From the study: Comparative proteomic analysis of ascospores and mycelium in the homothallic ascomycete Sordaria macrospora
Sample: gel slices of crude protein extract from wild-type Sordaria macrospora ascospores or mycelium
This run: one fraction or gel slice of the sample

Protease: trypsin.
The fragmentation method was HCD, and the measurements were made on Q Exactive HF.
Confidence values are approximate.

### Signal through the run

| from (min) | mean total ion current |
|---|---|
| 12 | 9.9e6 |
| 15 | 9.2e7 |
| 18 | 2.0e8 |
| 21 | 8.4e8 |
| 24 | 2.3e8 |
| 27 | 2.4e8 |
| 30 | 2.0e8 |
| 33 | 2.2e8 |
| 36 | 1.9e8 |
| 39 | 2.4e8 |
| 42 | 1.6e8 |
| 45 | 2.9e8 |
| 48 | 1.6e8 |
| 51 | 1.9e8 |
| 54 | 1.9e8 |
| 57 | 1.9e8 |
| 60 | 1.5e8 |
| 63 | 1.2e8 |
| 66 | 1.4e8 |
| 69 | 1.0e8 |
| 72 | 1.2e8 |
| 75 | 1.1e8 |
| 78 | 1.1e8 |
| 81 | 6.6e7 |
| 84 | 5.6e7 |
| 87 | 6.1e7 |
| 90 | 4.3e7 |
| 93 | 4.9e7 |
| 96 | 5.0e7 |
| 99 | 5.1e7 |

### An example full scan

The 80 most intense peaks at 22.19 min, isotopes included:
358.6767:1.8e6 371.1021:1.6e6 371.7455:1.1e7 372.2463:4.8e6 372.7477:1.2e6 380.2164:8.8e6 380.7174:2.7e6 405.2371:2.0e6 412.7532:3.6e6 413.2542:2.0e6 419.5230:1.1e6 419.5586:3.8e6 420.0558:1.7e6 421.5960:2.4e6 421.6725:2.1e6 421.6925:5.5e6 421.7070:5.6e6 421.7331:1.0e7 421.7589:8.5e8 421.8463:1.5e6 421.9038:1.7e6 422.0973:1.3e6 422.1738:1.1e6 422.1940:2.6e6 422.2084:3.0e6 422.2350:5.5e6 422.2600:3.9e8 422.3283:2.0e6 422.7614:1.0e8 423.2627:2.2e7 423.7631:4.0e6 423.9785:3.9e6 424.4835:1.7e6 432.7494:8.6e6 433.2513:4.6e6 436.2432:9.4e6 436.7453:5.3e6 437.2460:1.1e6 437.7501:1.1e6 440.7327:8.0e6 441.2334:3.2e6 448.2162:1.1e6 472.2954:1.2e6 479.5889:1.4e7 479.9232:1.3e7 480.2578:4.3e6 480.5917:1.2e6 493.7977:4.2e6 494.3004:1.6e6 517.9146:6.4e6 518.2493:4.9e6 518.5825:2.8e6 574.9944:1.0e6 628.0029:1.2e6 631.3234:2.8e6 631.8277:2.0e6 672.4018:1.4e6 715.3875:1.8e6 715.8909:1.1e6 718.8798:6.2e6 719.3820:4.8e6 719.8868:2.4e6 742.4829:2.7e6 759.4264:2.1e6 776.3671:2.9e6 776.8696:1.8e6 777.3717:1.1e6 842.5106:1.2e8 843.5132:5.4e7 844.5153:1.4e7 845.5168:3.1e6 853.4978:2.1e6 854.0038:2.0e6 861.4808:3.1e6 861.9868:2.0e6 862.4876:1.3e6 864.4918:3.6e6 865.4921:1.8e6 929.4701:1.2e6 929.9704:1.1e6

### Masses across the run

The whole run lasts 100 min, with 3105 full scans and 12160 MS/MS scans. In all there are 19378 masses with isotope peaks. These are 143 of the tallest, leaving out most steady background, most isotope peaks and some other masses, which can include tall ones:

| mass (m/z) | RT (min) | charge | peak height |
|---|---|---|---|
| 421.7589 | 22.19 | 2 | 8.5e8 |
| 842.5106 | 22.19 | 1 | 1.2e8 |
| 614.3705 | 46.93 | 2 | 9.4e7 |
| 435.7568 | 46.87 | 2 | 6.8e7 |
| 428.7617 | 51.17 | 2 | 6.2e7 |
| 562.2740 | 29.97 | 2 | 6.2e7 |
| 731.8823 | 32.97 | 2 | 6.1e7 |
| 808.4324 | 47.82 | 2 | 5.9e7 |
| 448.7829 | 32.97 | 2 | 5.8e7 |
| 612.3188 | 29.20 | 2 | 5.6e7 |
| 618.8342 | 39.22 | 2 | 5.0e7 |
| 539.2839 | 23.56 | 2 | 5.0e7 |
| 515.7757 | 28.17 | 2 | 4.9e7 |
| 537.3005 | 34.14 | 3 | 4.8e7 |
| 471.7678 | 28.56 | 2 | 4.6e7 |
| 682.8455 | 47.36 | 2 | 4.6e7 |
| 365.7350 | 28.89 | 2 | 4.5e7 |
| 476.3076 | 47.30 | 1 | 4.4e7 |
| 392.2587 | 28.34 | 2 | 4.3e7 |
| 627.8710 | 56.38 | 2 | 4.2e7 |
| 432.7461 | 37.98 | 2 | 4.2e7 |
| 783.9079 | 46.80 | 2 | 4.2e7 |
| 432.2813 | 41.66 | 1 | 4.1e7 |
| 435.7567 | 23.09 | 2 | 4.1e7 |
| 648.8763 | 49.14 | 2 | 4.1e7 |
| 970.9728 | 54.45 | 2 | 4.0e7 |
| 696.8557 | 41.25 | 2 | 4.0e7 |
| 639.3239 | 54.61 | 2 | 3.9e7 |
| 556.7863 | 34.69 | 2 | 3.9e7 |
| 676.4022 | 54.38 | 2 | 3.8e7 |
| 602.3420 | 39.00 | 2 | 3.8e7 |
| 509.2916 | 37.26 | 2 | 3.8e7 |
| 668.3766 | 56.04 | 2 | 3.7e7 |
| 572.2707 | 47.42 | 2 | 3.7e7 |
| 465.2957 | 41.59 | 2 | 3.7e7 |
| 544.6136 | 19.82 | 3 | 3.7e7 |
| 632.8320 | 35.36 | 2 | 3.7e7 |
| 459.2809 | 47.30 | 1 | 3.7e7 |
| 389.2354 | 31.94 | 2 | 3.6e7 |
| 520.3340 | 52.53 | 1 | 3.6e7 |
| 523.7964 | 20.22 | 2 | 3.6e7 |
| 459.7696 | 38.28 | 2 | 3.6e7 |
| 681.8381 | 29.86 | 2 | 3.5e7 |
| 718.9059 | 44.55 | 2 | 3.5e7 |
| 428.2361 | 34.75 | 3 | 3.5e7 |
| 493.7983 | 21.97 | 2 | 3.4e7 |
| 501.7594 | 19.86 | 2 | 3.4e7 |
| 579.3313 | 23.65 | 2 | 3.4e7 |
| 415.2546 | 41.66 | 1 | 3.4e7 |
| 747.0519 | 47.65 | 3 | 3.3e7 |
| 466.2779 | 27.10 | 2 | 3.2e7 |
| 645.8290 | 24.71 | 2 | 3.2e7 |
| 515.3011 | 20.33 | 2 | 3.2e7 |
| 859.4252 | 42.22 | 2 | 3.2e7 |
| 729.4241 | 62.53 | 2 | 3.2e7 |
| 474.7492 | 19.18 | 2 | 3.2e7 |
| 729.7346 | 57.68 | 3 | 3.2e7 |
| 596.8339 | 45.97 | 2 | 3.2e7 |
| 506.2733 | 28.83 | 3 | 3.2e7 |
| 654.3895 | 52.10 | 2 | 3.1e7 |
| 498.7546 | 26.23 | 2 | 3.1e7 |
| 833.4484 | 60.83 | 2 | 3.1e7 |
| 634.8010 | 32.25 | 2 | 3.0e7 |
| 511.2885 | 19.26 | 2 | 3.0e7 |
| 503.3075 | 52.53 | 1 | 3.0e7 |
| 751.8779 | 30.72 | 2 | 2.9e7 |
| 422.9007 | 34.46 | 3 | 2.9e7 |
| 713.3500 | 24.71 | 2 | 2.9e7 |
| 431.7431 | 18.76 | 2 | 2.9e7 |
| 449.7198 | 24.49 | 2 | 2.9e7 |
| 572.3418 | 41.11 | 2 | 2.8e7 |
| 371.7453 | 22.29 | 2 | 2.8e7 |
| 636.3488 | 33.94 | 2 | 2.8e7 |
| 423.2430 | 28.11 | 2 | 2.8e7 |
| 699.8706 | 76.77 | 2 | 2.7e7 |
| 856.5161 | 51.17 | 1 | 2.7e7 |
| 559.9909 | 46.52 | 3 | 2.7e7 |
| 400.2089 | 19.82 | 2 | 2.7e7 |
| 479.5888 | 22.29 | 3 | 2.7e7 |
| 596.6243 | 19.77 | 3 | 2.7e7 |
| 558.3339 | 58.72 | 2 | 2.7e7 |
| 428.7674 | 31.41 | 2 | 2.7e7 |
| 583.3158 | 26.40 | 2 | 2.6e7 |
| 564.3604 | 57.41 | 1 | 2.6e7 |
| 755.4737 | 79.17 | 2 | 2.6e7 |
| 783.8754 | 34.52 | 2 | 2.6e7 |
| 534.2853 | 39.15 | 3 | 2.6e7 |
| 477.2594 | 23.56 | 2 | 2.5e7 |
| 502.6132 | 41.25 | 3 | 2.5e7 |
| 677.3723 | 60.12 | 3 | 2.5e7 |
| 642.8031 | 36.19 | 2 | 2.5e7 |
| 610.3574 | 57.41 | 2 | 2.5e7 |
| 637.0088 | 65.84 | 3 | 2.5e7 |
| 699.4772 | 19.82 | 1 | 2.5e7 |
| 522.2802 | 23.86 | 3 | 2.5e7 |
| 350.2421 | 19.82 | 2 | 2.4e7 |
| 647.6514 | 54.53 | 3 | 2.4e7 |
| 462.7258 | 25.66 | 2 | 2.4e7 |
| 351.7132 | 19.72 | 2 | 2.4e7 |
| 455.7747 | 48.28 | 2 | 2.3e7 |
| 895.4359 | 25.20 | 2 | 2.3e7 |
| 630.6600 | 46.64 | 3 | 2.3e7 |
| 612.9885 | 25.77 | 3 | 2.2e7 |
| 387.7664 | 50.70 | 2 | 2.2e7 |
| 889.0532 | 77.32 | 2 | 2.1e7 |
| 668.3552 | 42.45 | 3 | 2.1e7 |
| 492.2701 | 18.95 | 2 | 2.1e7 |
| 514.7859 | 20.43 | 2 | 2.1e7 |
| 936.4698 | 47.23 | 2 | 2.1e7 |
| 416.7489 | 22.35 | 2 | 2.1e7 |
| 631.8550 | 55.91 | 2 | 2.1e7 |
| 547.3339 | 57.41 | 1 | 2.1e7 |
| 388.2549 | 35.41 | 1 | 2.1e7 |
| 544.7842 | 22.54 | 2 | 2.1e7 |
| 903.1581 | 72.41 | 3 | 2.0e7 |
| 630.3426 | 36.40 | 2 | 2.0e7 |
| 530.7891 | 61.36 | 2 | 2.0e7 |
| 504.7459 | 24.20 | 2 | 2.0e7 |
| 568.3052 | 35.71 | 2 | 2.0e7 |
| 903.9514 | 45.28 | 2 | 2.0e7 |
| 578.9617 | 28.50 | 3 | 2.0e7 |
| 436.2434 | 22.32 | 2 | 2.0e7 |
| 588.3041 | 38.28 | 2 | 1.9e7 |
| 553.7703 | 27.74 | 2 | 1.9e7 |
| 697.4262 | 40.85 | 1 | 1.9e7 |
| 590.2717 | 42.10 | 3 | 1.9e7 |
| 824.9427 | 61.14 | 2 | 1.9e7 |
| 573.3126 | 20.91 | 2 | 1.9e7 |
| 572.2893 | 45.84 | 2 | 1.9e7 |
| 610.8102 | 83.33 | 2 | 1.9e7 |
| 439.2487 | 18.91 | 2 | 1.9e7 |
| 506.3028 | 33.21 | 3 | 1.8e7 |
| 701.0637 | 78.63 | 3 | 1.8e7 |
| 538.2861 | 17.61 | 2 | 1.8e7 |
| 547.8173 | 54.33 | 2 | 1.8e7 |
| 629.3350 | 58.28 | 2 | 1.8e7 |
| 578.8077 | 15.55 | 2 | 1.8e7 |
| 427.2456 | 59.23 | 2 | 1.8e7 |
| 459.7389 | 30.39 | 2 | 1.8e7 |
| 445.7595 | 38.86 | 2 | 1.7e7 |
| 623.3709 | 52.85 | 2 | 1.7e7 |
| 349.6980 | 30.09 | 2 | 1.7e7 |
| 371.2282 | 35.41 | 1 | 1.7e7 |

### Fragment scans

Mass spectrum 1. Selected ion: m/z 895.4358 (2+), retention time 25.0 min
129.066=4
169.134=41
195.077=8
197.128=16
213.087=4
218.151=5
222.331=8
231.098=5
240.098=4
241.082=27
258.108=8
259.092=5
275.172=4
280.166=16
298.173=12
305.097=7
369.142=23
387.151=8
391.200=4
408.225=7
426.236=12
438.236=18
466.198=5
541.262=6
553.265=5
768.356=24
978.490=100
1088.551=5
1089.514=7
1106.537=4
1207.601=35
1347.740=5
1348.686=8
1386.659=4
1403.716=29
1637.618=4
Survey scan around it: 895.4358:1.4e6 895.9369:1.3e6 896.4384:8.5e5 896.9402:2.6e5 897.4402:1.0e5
Peaks accounted for: 978.490 = y9, 169.134 = int PV-CO, 1207.601 = y11, 1403.716 = y13, 241.082 = b2-H2O, 768.356 = y7, 369.142 = b3-H2O, 438.236 = y4, 197.128 = int PV, 426.236 = int QPVT, 258.108 = int EQ, 387.151 = b3, 1089.514 = y10-NH3, 541.262 = int PISQD, 553.265 = y5, 466.198 = b4-H2O, 259.092 = b2, 231.098 = a2, 1088.551 = y10-H2O, 218.151 = y2, 1106.537 = y10, 275.172 = y3, 240.098 = int EQ-H2O, 129.066 = int GA
Proposed sequence: EEQPVTQPISQDYGAK
Reliability: 0.99
Source protein: 40S ribosomal protein S3 (SMACR_01921, A0A8S8ZF38)

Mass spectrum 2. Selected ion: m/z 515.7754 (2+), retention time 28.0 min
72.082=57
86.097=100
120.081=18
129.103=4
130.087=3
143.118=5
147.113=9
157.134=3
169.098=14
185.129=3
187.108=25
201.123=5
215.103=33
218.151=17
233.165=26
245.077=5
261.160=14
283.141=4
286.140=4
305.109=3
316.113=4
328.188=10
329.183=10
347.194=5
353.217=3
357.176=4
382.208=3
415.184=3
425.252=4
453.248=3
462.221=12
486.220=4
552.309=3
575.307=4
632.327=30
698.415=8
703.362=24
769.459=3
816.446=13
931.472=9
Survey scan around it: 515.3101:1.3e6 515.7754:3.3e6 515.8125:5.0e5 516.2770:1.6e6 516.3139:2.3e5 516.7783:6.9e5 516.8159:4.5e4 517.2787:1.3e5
Peaks accounted for: 86.097 = L/I immonium, 72.082 = V immonium, 215.103 = b2, 632.327 = y6, 187.108 = a2, 703.362 = y7, 218.151 = y2, 816.446 = y8, 462.221 = y4, 328.188 = b3, 329.183 = y3-H2O, 147.113 = y1, 931.472 = y9, 245.077 = int DE, 347.194 = y3, 201.123 = y2-NH3, 316.113 = int DEA, 575.307 = y5, 129.103 = y1-H2O, 286.140 = int GID, 357.176 = int DLAG, 130.087 = y1-NH3, 157.134 = int LA-CO, 415.184 = int GIDE, 185.129 = int LA
Proposed sequence: VDLAGIDEAK
Reliability: 0.99
Source protein: 60S ribosomal protein L6 (SMACR_04364, A0A8S9A6G8)

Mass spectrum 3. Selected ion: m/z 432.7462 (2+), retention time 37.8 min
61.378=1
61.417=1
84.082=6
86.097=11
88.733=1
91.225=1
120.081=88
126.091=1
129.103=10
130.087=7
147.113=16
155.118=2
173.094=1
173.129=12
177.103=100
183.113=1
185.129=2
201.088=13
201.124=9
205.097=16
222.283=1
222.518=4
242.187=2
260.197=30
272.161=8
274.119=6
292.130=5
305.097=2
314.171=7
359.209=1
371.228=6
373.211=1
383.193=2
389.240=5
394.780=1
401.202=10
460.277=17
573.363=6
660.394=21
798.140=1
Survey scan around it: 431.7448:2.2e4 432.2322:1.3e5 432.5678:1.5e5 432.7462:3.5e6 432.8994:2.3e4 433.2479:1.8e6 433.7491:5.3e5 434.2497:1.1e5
Peaks accounted for: 177.103 = a2, 120.081 = F immonium, 260.197 = y2, 660.394 = y6, 460.277 = y4, 147.113 = y1, 205.097 = b2, 201.088 = int AE, 173.129 = int SL-CO, 86.097 = L/I immonium, 401.202 = int SLAE, 129.103 = y1-H2O, 201.124 = int SL, 272.161 = int SLA, 314.171 = int LAE, 130.087 = y1-NH3, 371.228 = y3-H2O, 573.363 = y5, 84.082 = K-NH3 immonium, 274.119 = b3-H2O, 389.240 = y3, 292.130 = b3, 185.129 = int LA, 242.187 = y2-H2O, 173.094 = int AE-CO, 183.113 = int SL-H2O
Proposed sequence: GFSLAELK
Reliability: 0.99
Source protein: 60S ribosomal protein L13 (SMACR_12601, A0A8S8ZXY5)

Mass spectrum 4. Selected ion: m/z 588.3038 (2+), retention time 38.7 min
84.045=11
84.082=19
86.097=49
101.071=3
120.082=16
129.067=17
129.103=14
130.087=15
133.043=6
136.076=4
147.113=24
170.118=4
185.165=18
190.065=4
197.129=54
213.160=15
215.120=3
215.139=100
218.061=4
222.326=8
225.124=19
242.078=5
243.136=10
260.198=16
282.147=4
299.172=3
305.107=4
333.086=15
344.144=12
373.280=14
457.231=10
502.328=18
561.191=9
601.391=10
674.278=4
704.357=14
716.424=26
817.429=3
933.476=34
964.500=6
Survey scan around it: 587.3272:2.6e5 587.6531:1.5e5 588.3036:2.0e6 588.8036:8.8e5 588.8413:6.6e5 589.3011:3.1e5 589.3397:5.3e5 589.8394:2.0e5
Peaks accounted for: 215.139 = a2, 86.097 = L/I immonium, 933.476 = y8, 716.424 = y6, 147.113 = y1, 225.124 = b2-H2O, 84.082 = K-NH3 immonium, 502.328 = y4, 260.198 = y2, 333.086 = int GC[Carbamidomethyl]D, 130.087 = y1-NH3, 373.280 = y3, 129.103 = y1-H2O, 344.144 = int DVE, 84.045 = E-H2O immonium, 601.391 = y5, 457.231 = int DVEL, 243.136 = b2, 133.043 = C(cam) immonium, 674.278 = b6, 282.147 = b3-H2O, 218.061 = int GC[Carbamidomethyl], 190.065 = int GC[Carbamidomethyl]-CO
Proposed sequence: EIGC[Carbamidomethyl]DVELLK
Reliability: 0.99
Source protein: pyridoxal 5'-phosphate synthase (glutamine hydrolyzing) (SMACR_04671, A0A8S8ZUG5)

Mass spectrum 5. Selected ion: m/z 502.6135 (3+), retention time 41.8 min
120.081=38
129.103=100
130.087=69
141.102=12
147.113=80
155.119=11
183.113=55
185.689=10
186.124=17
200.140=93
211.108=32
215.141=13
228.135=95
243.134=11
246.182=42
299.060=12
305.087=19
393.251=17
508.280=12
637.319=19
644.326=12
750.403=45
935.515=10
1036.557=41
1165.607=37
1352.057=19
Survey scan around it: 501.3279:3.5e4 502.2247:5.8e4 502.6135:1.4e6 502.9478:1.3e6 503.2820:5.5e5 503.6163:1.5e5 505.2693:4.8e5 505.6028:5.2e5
Peaks accounted for: 129.103 = y1-H2O, 228.135 = b2, 200.140 = a2, 147.113 = y1, 130.087 = y1-NH3, 750.403 = y6, 246.182 = y2, 1036.557 = y9, 120.081 = F immonium, 1165.607 = y10, 211.108 = b2-NH3, 637.319 = y5, 186.124 = int GK, 393.251 = y3, 215.141 = int LE-CO, 508.280 = y4, 243.134 = int LE, 935.515 = y8
Proposed sequence: INLETGKIEDFVK
Reliability: 0.99
Source protein: 40S ribosomal protein S4 (SMACR_05267, A0A8S9A292)

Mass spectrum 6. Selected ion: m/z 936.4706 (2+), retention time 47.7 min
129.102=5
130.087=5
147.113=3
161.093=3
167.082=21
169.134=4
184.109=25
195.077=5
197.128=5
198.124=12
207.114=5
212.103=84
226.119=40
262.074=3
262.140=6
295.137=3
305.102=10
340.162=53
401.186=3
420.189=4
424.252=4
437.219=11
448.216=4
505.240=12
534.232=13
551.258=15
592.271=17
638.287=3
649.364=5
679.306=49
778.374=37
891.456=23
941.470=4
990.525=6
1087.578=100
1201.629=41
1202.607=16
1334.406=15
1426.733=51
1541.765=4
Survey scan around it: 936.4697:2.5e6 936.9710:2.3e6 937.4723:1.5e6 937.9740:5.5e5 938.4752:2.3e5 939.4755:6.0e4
Peaks accounted for: 1087.578 = y10, 212.103 = int PN, 340.162 = int NPQ, 1426.733 = y13, 679.306 = y6, 1201.629 = y11, 226.119 = int PQ, 778.374 = y7, 184.109 = int PN-CO, 891.456 = y8, 592.271 = y5, 551.258 = int PNPQN, 198.124 = int PQ-CO, 505.240 = y4, 262.140 = y2, 990.525 = y9, 649.364 = int PQNPVI, 130.087 = y1-NH3, 129.102 = y1-H2O, 207.114 = a2, 197.128 = int PV, 169.134 = int PV-CO, 424.252 = int NPVI, 448.216 = y3, 147.113 = y1
Proposed sequence: FSPNPQNPVIVSSGWDK
Reliability: 0.99
Source protein: Guanine nucleotide-binding protein subunit beta-like protein (SMACR_07639, A0A8S9A073)

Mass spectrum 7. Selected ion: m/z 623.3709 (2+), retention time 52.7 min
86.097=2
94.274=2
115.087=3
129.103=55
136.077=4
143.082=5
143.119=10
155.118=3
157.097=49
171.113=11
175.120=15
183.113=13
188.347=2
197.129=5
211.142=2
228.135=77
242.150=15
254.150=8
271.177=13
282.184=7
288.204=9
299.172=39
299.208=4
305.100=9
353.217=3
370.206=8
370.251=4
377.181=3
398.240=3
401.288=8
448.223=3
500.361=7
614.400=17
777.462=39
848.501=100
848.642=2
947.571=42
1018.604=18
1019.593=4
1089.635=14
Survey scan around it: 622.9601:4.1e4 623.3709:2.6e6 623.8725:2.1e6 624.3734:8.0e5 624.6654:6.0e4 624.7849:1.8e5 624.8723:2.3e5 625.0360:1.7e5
Peaks accounted for: 848.501 = y7, 228.135 = b3, 129.103 = a2, 157.097 = b2, 947.571 = y8, 299.172 = b4, 777.462 = y6, 1018.604 = y9, 614.400 = y5, 175.120 = y1, 242.150 = int VAA, 1089.635 = y10, 271.177 = y2-NH3, 171.113 = int VA, 143.119 = int VA-CO, 288.204 = y2, 401.288 = y3, 500.361 = y4, 143.082 = int AA, 136.077 = Y immonium, 398.240 = b5, 448.223 = int VAYN, 377.181 = int YNV, 115.087 = int AA-CO, 86.097 = L/I immonium
Proposed sequence: GVAAVAYNVLLR
Reliability: 0.99
Source protein: Mitochondrial outer membrane protein porin (SMACR_05582, A0A8S8ZFN7)

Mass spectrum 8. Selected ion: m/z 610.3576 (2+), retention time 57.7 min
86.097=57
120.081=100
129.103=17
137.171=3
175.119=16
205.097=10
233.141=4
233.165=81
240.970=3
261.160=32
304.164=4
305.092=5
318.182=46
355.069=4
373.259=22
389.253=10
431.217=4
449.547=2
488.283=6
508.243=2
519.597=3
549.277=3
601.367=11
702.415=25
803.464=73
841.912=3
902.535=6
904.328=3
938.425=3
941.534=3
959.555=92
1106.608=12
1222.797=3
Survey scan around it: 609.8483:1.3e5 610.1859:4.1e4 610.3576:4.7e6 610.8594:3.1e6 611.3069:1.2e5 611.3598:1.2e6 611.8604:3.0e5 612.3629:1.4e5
Peaks accounted for: 120.081 = F immonium, 959.555 = y9, 233.165 = a2, 803.464 = y7, 86.097 = L/I immonium, 318.182 = b3, 261.160 = b2, 702.415 = y6, 373.259 = y3, 175.119 = y1, 1106.608 = y10, 601.367 = y5, 205.097 = int FG, 488.283 = y4, 902.535 = y8, 304.164 = int FGV, 431.217 = int TTLD, 941.534 = y9-H2O
Proposed sequence: LFGVTTLDVVR
Reliability: 0.99
Source protein: Malate dehydrogenase (SMACR_08400, A0A8S8ZBS2)

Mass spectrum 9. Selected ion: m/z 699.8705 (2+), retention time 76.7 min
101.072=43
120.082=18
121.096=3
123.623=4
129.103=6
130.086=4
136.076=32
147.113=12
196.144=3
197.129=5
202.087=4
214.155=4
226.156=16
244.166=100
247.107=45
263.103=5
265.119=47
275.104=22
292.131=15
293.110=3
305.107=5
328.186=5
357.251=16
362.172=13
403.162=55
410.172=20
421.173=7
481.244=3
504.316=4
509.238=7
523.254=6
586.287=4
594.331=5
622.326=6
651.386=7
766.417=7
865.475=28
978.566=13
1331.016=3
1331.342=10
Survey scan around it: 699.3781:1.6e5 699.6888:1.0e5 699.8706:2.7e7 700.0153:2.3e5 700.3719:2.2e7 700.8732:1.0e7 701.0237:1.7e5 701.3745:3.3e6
Peaks accounted for: 244.166 = y2, 403.162 = b3-H2O, 265.119 = a2, 101.072 = Q immonium, 136.076 = Y immonium, 865.475 = y7, 275.104 = b2-H2O, 410.172 = int DFF, 120.082 = F immonium, 357.251 = y3, 226.156 = y2-H2O, 292.131 = int YQ, 362.172 = int VDF, 978.566 = y8, 147.113 = y1, 509.238 = int VDFF, 421.173 = b3, 766.417 = y6, 651.386 = y5, 523.254 = int DFFL, 129.103 = y1-H2O, 263.103 = int DF, 328.186 = int IVD, 130.086 = y1-NH3, 504.316 = y4, 293.110 = b2
Proposed sequence: EYQIVDFFLPK
Reliability: 0.99
Source protein: Small ribosomal subunit protein uS5 (SMACR_07419, A0A8S8ZMB3)

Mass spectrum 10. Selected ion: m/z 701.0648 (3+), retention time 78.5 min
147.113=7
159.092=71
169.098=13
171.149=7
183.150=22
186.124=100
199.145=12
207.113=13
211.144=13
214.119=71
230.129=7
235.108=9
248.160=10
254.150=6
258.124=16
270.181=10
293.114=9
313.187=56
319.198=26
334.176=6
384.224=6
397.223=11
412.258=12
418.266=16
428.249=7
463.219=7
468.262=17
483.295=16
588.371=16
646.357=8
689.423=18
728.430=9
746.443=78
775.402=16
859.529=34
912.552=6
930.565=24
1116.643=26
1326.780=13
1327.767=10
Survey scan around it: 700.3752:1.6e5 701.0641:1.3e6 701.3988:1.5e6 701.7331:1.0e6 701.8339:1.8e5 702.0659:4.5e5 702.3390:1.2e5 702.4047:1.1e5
Peaks accounted for: 186.124 = a2, 746.443 = y8, 214.119 = b2, 159.092 = W immonium, 313.187 = b3, 859.529 = y9, 319.198 = y3, 1116.643 = y11, 930.565 = y10, 183.150 = int PI-CO, 689.423 = y7, 468.262 = int PIWA, 418.266 = y4, 775.402 = b7, 258.124 = int WA, 588.371 = y6, 483.295 = b5, 207.113 = int AY-CO, 1326.780 = y13, 211.144 = int PI, 199.145 = int VV, 412.258 = b4, 397.223 = int PIW, 248.160 = y2, 270.181 = int VVA, 293.114 = int YE, 728.430 = y8-H2O, 235.108 = int AY, 646.357 = b6, 230.129 = int WA-CO, 171.149 = int VV-CO, 463.219 = int VAYE, 147.113 = y1, 334.176 = int VAY, 912.552 = y10-H2O
Proposed sequence: NVVVAYEPIWAIGTGLVATK
Reliability: 0.99
Source protein: Triosephosphate isomerase (SMACR_02004, A0A8S8ZJU5)

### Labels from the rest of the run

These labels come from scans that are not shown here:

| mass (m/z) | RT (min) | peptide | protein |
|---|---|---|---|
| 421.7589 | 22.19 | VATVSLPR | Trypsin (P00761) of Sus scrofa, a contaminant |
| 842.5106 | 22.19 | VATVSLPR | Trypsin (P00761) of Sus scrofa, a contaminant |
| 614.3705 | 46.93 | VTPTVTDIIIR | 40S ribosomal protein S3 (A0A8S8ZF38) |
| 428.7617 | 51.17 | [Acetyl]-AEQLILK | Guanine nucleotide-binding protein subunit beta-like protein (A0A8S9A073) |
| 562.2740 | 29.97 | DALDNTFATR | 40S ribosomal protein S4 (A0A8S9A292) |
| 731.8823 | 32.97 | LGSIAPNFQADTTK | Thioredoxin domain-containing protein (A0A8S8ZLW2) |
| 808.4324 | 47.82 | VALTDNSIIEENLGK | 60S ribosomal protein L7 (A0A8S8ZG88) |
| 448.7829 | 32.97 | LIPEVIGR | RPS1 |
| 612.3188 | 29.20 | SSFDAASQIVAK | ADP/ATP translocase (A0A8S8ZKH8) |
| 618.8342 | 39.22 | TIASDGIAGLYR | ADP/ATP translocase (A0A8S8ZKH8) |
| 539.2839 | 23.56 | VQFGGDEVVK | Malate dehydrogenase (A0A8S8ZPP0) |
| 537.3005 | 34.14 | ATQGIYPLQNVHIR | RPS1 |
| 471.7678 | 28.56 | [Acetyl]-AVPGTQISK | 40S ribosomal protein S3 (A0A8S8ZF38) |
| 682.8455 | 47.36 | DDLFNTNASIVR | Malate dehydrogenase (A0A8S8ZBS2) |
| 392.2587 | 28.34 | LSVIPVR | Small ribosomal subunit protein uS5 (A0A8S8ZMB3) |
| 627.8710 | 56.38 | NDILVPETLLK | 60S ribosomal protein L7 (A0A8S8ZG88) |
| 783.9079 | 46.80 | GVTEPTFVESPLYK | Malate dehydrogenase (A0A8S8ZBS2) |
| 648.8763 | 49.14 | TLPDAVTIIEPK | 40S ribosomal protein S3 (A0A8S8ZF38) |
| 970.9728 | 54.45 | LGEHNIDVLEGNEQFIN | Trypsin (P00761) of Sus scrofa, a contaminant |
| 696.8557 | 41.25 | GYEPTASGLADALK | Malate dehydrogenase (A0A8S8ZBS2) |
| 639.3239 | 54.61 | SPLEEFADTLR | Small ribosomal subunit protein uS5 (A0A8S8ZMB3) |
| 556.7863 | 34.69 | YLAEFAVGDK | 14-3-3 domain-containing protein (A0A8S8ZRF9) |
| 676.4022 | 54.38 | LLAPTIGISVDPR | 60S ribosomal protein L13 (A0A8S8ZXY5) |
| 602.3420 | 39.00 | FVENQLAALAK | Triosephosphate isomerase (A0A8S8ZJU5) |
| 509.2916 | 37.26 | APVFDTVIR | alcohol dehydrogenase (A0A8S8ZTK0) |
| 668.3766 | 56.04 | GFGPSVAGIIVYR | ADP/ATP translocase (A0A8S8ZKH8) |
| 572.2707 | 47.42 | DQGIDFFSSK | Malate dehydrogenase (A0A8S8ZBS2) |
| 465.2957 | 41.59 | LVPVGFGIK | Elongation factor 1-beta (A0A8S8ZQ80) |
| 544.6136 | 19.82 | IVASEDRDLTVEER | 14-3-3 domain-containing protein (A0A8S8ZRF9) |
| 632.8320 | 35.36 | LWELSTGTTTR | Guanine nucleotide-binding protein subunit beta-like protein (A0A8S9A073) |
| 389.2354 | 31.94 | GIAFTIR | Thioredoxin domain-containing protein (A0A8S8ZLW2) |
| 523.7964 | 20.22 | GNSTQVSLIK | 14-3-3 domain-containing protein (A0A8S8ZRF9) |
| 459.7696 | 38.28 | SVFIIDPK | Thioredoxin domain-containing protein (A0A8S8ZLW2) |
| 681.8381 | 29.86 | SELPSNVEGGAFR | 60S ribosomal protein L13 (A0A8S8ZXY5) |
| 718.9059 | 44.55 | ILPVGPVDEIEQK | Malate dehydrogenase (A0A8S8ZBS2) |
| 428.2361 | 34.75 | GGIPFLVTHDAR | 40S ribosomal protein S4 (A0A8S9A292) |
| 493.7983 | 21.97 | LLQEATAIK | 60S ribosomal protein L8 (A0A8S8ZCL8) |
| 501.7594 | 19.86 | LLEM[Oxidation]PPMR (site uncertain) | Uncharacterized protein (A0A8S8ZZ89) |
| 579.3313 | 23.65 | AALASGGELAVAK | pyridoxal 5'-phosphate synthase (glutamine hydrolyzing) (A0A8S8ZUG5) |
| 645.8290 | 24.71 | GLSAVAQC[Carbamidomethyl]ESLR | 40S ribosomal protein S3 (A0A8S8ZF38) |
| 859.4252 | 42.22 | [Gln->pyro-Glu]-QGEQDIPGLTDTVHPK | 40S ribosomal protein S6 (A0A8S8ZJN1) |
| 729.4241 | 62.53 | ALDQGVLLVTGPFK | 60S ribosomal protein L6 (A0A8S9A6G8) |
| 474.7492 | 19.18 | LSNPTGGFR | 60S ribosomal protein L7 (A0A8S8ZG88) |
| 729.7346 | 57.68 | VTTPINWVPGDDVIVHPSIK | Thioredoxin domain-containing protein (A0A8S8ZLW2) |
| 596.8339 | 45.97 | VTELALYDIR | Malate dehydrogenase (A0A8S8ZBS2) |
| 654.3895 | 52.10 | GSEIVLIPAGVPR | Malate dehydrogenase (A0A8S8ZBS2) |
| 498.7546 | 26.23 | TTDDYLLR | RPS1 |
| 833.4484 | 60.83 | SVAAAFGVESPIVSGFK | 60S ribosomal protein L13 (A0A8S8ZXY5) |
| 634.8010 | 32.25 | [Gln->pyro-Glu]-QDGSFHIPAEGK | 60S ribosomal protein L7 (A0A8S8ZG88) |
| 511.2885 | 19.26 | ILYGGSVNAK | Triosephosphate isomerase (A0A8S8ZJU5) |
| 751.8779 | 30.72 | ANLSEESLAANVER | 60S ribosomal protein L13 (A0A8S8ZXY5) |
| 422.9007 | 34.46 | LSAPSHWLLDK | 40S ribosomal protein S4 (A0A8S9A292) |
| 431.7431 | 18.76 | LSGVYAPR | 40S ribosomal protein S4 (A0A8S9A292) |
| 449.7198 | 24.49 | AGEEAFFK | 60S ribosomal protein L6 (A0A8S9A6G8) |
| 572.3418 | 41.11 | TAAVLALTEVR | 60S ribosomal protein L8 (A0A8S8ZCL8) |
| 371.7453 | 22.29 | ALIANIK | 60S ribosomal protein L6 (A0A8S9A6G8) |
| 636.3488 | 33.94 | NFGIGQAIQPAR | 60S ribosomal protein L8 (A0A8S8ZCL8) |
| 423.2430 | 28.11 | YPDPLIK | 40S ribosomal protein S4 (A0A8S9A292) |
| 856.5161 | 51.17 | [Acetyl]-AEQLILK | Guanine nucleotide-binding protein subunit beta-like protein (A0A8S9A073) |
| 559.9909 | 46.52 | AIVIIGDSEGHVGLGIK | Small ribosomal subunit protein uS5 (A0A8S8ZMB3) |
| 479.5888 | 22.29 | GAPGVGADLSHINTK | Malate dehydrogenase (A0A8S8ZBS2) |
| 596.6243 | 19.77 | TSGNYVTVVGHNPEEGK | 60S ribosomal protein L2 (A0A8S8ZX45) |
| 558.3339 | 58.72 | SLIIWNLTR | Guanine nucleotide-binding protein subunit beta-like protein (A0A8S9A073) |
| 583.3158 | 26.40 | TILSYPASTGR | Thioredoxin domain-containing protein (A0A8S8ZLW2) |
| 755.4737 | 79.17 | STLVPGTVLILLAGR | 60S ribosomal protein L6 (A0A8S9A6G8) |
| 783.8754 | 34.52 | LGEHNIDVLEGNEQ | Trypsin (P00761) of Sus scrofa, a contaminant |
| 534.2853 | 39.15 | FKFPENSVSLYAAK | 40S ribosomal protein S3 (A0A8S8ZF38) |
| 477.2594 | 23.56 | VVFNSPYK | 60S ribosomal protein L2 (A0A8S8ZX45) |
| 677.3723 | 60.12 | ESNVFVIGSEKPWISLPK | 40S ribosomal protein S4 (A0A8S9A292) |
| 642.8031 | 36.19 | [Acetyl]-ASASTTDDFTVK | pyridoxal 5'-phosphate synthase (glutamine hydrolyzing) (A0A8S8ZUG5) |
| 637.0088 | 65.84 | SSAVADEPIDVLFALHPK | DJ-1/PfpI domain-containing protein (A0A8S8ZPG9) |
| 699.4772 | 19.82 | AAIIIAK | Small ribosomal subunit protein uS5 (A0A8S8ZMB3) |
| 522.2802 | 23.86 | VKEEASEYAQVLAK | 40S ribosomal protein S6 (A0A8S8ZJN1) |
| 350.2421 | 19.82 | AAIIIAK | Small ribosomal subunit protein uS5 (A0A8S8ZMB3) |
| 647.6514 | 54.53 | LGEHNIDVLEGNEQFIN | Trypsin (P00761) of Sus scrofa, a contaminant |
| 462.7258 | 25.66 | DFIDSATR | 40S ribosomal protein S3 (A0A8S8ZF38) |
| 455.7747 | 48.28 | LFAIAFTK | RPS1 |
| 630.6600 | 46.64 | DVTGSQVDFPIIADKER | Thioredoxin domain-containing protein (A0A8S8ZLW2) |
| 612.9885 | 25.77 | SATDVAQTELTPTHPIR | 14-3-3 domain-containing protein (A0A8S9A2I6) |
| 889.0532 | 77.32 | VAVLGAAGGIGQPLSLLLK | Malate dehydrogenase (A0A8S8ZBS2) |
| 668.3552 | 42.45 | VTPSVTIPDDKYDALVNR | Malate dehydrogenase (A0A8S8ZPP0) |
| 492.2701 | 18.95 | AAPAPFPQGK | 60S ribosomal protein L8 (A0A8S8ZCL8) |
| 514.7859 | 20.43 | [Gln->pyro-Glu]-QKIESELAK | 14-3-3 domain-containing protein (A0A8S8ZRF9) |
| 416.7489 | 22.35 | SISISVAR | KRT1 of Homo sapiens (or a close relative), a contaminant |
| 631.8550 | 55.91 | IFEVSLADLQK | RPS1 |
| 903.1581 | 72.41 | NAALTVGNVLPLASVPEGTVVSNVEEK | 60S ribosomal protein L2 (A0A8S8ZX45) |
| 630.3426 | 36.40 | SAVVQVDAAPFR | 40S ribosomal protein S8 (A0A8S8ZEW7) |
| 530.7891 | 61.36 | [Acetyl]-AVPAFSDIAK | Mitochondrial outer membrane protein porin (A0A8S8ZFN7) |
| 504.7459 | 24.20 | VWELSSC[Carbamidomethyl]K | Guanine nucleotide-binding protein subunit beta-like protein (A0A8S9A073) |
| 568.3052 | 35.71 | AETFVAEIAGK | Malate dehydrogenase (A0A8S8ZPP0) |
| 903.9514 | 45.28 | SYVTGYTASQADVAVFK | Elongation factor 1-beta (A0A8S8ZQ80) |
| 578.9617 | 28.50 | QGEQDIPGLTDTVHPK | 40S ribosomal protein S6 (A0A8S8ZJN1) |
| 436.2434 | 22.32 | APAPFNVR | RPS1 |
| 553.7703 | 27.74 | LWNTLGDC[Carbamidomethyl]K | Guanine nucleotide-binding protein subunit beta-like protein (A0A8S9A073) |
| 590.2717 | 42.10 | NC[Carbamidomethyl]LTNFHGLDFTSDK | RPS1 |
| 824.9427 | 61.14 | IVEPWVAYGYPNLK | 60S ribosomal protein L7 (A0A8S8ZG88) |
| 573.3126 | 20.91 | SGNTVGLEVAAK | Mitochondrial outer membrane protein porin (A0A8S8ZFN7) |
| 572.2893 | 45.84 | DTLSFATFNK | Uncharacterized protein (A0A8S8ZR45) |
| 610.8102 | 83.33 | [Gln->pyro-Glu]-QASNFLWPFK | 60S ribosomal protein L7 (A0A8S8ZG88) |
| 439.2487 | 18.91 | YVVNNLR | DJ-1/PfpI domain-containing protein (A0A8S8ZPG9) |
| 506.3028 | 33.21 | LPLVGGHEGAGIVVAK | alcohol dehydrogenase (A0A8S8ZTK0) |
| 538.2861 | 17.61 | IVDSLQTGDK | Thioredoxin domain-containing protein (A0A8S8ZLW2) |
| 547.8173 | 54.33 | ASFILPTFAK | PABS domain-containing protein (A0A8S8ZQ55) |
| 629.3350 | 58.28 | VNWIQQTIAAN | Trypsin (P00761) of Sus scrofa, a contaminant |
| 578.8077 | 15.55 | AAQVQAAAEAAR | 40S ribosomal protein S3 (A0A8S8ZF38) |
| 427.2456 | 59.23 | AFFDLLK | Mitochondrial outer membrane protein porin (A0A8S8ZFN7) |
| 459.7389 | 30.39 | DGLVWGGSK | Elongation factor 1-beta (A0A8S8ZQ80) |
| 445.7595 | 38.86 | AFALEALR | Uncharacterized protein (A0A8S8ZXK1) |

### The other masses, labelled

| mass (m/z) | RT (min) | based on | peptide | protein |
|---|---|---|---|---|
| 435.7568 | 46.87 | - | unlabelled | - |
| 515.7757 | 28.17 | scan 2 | VDLAGIDEAK | 60S ribosomal protein L6 (A0A8S9A6G8) |
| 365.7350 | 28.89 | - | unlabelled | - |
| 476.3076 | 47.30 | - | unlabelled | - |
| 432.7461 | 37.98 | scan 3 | GFSLAELK | 60S ribosomal protein L13 (A0A8S8ZXY5) |
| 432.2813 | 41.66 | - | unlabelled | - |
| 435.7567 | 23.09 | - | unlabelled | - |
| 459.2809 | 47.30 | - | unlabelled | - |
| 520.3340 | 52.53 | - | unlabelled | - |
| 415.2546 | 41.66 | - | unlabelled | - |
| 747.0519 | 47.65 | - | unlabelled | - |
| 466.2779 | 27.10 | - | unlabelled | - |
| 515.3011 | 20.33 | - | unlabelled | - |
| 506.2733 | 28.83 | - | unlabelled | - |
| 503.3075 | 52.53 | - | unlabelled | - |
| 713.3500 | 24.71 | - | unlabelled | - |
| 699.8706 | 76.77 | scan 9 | EYQIVDFFLPK | Small ribosomal subunit protein uS5 (A0A8S8ZMB3) |
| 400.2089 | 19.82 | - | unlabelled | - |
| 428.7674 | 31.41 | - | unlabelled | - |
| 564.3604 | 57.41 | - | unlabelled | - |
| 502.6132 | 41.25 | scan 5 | INLETGKIEDFVK | 40S ribosomal protein S4 (A0A8S9A292) |
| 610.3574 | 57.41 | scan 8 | LFGVTTLDVVR | Malate dehydrogenase (A0A8S8ZBS2) |
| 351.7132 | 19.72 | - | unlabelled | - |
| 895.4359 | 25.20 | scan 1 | EEQPVTQPISQDYGAK | 40S ribosomal protein S3 (A0A8S8ZF38) |
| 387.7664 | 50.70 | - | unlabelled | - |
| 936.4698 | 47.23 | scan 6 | FSPNPQNPVIVSSGWDK | Guanine nucleotide-binding protein subunit beta-like protein (A0A8S9A073) |
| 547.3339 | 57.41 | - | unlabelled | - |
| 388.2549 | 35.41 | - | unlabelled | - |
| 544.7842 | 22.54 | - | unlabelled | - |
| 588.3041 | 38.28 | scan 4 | EIGC[Carbamidomethyl]DVELLK | pyridoxal 5'-phosphate synthase (glutamine hydrolyzing) (A0A8S8ZUG5) |
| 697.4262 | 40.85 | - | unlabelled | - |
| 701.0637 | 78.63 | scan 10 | NVVVAYEPIWAIGTGLVATK | Triosephosphate isomerase (A0A8S8ZJU5) |
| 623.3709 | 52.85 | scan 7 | GVAAVAYNVLLR | Mitochondrial outer membrane protein porin (A0A8S8ZFN7) |
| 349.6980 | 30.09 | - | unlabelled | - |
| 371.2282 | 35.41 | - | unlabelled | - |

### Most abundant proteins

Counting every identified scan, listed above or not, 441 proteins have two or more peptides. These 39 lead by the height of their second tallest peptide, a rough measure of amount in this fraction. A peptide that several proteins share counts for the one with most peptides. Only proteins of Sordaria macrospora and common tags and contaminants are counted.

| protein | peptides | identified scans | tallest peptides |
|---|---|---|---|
| ADP/ATP translocase (SMACR_08176, A0A8S8ZKH8) | 16 | 85 | 5.6e7 5.0e7 3.7e7 |
| 40S ribosomal protein S3 (SMACR_01921, A0A8S8ZF38) | 22 | 80 | 9.4e7 5.0e7 4.6e7 |
| Small ribosomal subunit protein eS1 (RPS1, A0A8S8ZXF1) | 22 | 88 | 5.8e7 4.8e7 3.1e7 |
| Malate dehydrogenase (SMACR_08400, A0A8S8ZBS2) | 25 | 94 | 4.6e7 4.2e7 4.0e7 |
| 60S ribosomal protein L7 (SMACR_02108, A0A8S8ZG88) | 13 | 65 | 5.9e7 4.2e7 3.2e7 |
| Trypsin (P00761, Sus scrofa), a common contaminant | 12 | 78 | 8.5e8 4.0e7 2.6e7 |
| 14-3-3 domain-containing protein (SMACR_00625, A0A8S8ZRF9) | 21 | 81 | 6.6e7 3.9e7 3.7e7 |
| Small ribosomal subunit protein uS5 (SMACR_07419, A0A8S8ZMB3) | 19 | 68 | 4.3e7 3.9e7 2.7e7 |
| 60S ribosomal protein L13 (SMACR_12601, A0A8S8ZXY5) | 12 | 59 | 4.2e7 3.8e7 3.5e7 |
| Guanine nucleotide-binding protein subunit beta-like protein (SMACR_07639, A0A8S9A073) | 27 | 84 | 6.2e7 3.7e7 2.7e7 |
| Thioredoxin domain-containing protein (SMACR_07435, A0A8S8ZLW2) | 16 | 61 | 6.1e7 3.6e7 3.6e7 |
| 40S ribosomal protein S4 (SMACR_05267, A0A8S9A292) | 21 | 84 | 6.2e7 3.5e7 2.9e7 |
| 60S ribosomal protein L6 (SMACR_04364, A0A8S9A6G8) | 13 | 41 | 4.9e7 3.2e7 2.9e7 |
| Triosephosphate isomerase (SMACR_02004, A0A8S8ZJU5) | 17 | 60 | 3.8e7 3.0e7 1.8e7 |
| 60S ribosomal protein L8 (SMACR_03419, A0A8S8ZCL8) | 19 | 72 | 3.4e7 2.8e7 2.8e7 |
| pyridoxal 5'-phosphate synthase (glutamine hydrolyzing) (SMACR_04671, A0A8S8ZUG5) | 19 | 71 | 3.4e7 2.5e7 1.9e7 |
| 60S ribosomal protein L2 (SMACR_08848, A0A8S8ZX45) | 13 | 38 | 2.7e7 2.5e7 2.2e7 |
| 40S ribosomal protein S6 (SMACR_06262, A0A8S8ZJN1) | 8 | 31 | 3.2e7 2.5e7 1.5e7 |
| Keratin, type II cytoskeletal 1 (KRT1, P04264, Homo sapiens), a common contaminant | 37 | 80 | 2.7e7 2.1e7 1.6e7 |
| Malate dehydrogenase (SMACR_07106, A0A8S8ZPP0) | 24 | 78 | 5.0e7 2.1e7 2.0e7 |
| Elongation factor 1-beta (SMACR_07431, A0A8S8ZQ80) | 11 | 37 | 3.7e7 2.0e7 1.8e7 |
| Mitochondrial outer membrane protein porin (SMACR_05582, A0A8S8ZFN7) | 18 | 51 | 2.0e7 1.9e7 1.8e7 |
| DJ-1/PfpI domain-containing protein (SMACR_00892, A0A8S8ZPG9) | 11 | 35 | 2.5e7 1.9e7 1.7e7 |
| Uncharacterized protein (SMACR_01351, A0A8S8ZR45) | 9 | 19 | 2.4e7 1.9e7 8.3e6 |
| alcohol dehydrogenase (SMACR_02442, A0A8S8ZTK0) | 15 | 53 | 3.8e7 1.8e7 1.5e7 |
| PABS domain-containing protein (SMACR_06606, A0A8S8ZQ55) | 12 | 25 | 1.8e7 1.8e7 1.1e7 |
| 14-3-3 domain-containing protein (SMACR_04577, A0A8S9A2I6) | 13 | 37 | 2.2e7 1.6e7 6.1e6 |
| Inorganic pyrophosphatase (SMACR_00229, A0A8S9A903) | 22 | 57 | 1.6e7 1.5e7 1.3e7 |
| Small ribosomal subunit protein uS2 (RPS0, A0A8S8ZKC6) | 8 | 22 | 1.5e7 1.5e7 1.2e7 |
| Ribosomal protein (SMACR_06705, A0A8S8ZX73) | 13 | 30 | 1.5e7 1.4e7 1.3e7 |
| GTP-binding nuclear protein (SMACR_04844, A0A8S8ZV73) | 12 | 24 | 2.1e7 1.3e7 9.1e6 |
| 40S ribosomal protein S8 (SMACR_06264, A0A8S8ZEW7) | 9 | 21 | 2.0e7 1.2e7 1.1e7 |
| catechol O-methyltransferase (SMACR_03043, A0A8S8ZNT0) | 11 | 30 | 1.5e7 1.1e7 1.0e7 |
| Ribosomal protein L5 homologue (smu4331, Q2WEJ8) | 12 | 29 | 1.3e7 1.1e7 8.5e6 |
| Ribosomal protein L15 (SMACR_02458, A0A8S8ZS62) | 9 | 29 | 1.3e7 9.6e6 7.9e6 |
| Mitochondrial phosphate carrier protein (SMACR_04143, A0A8S8ZS97) | 13 | 38 | 1.2e7 9.4e6 6.6e6 |
| Superoxide dismutase (SMACR_03915, A0A8S9A464) | 7 | 10 | 1.1e7 9.3e6 5.1e6 |
| Ribosomal protein L19 (SMACR_12706, A0A8S8ZZE1) | 11 | 36 | 1.6e7 9.2e6 4.8e6 |
| Methyltransferase domain-containing protein (SMACR_01627, A0A8S9A0M5) | 12 | 19 | 9.1e6 8.5e6 3.0e6 |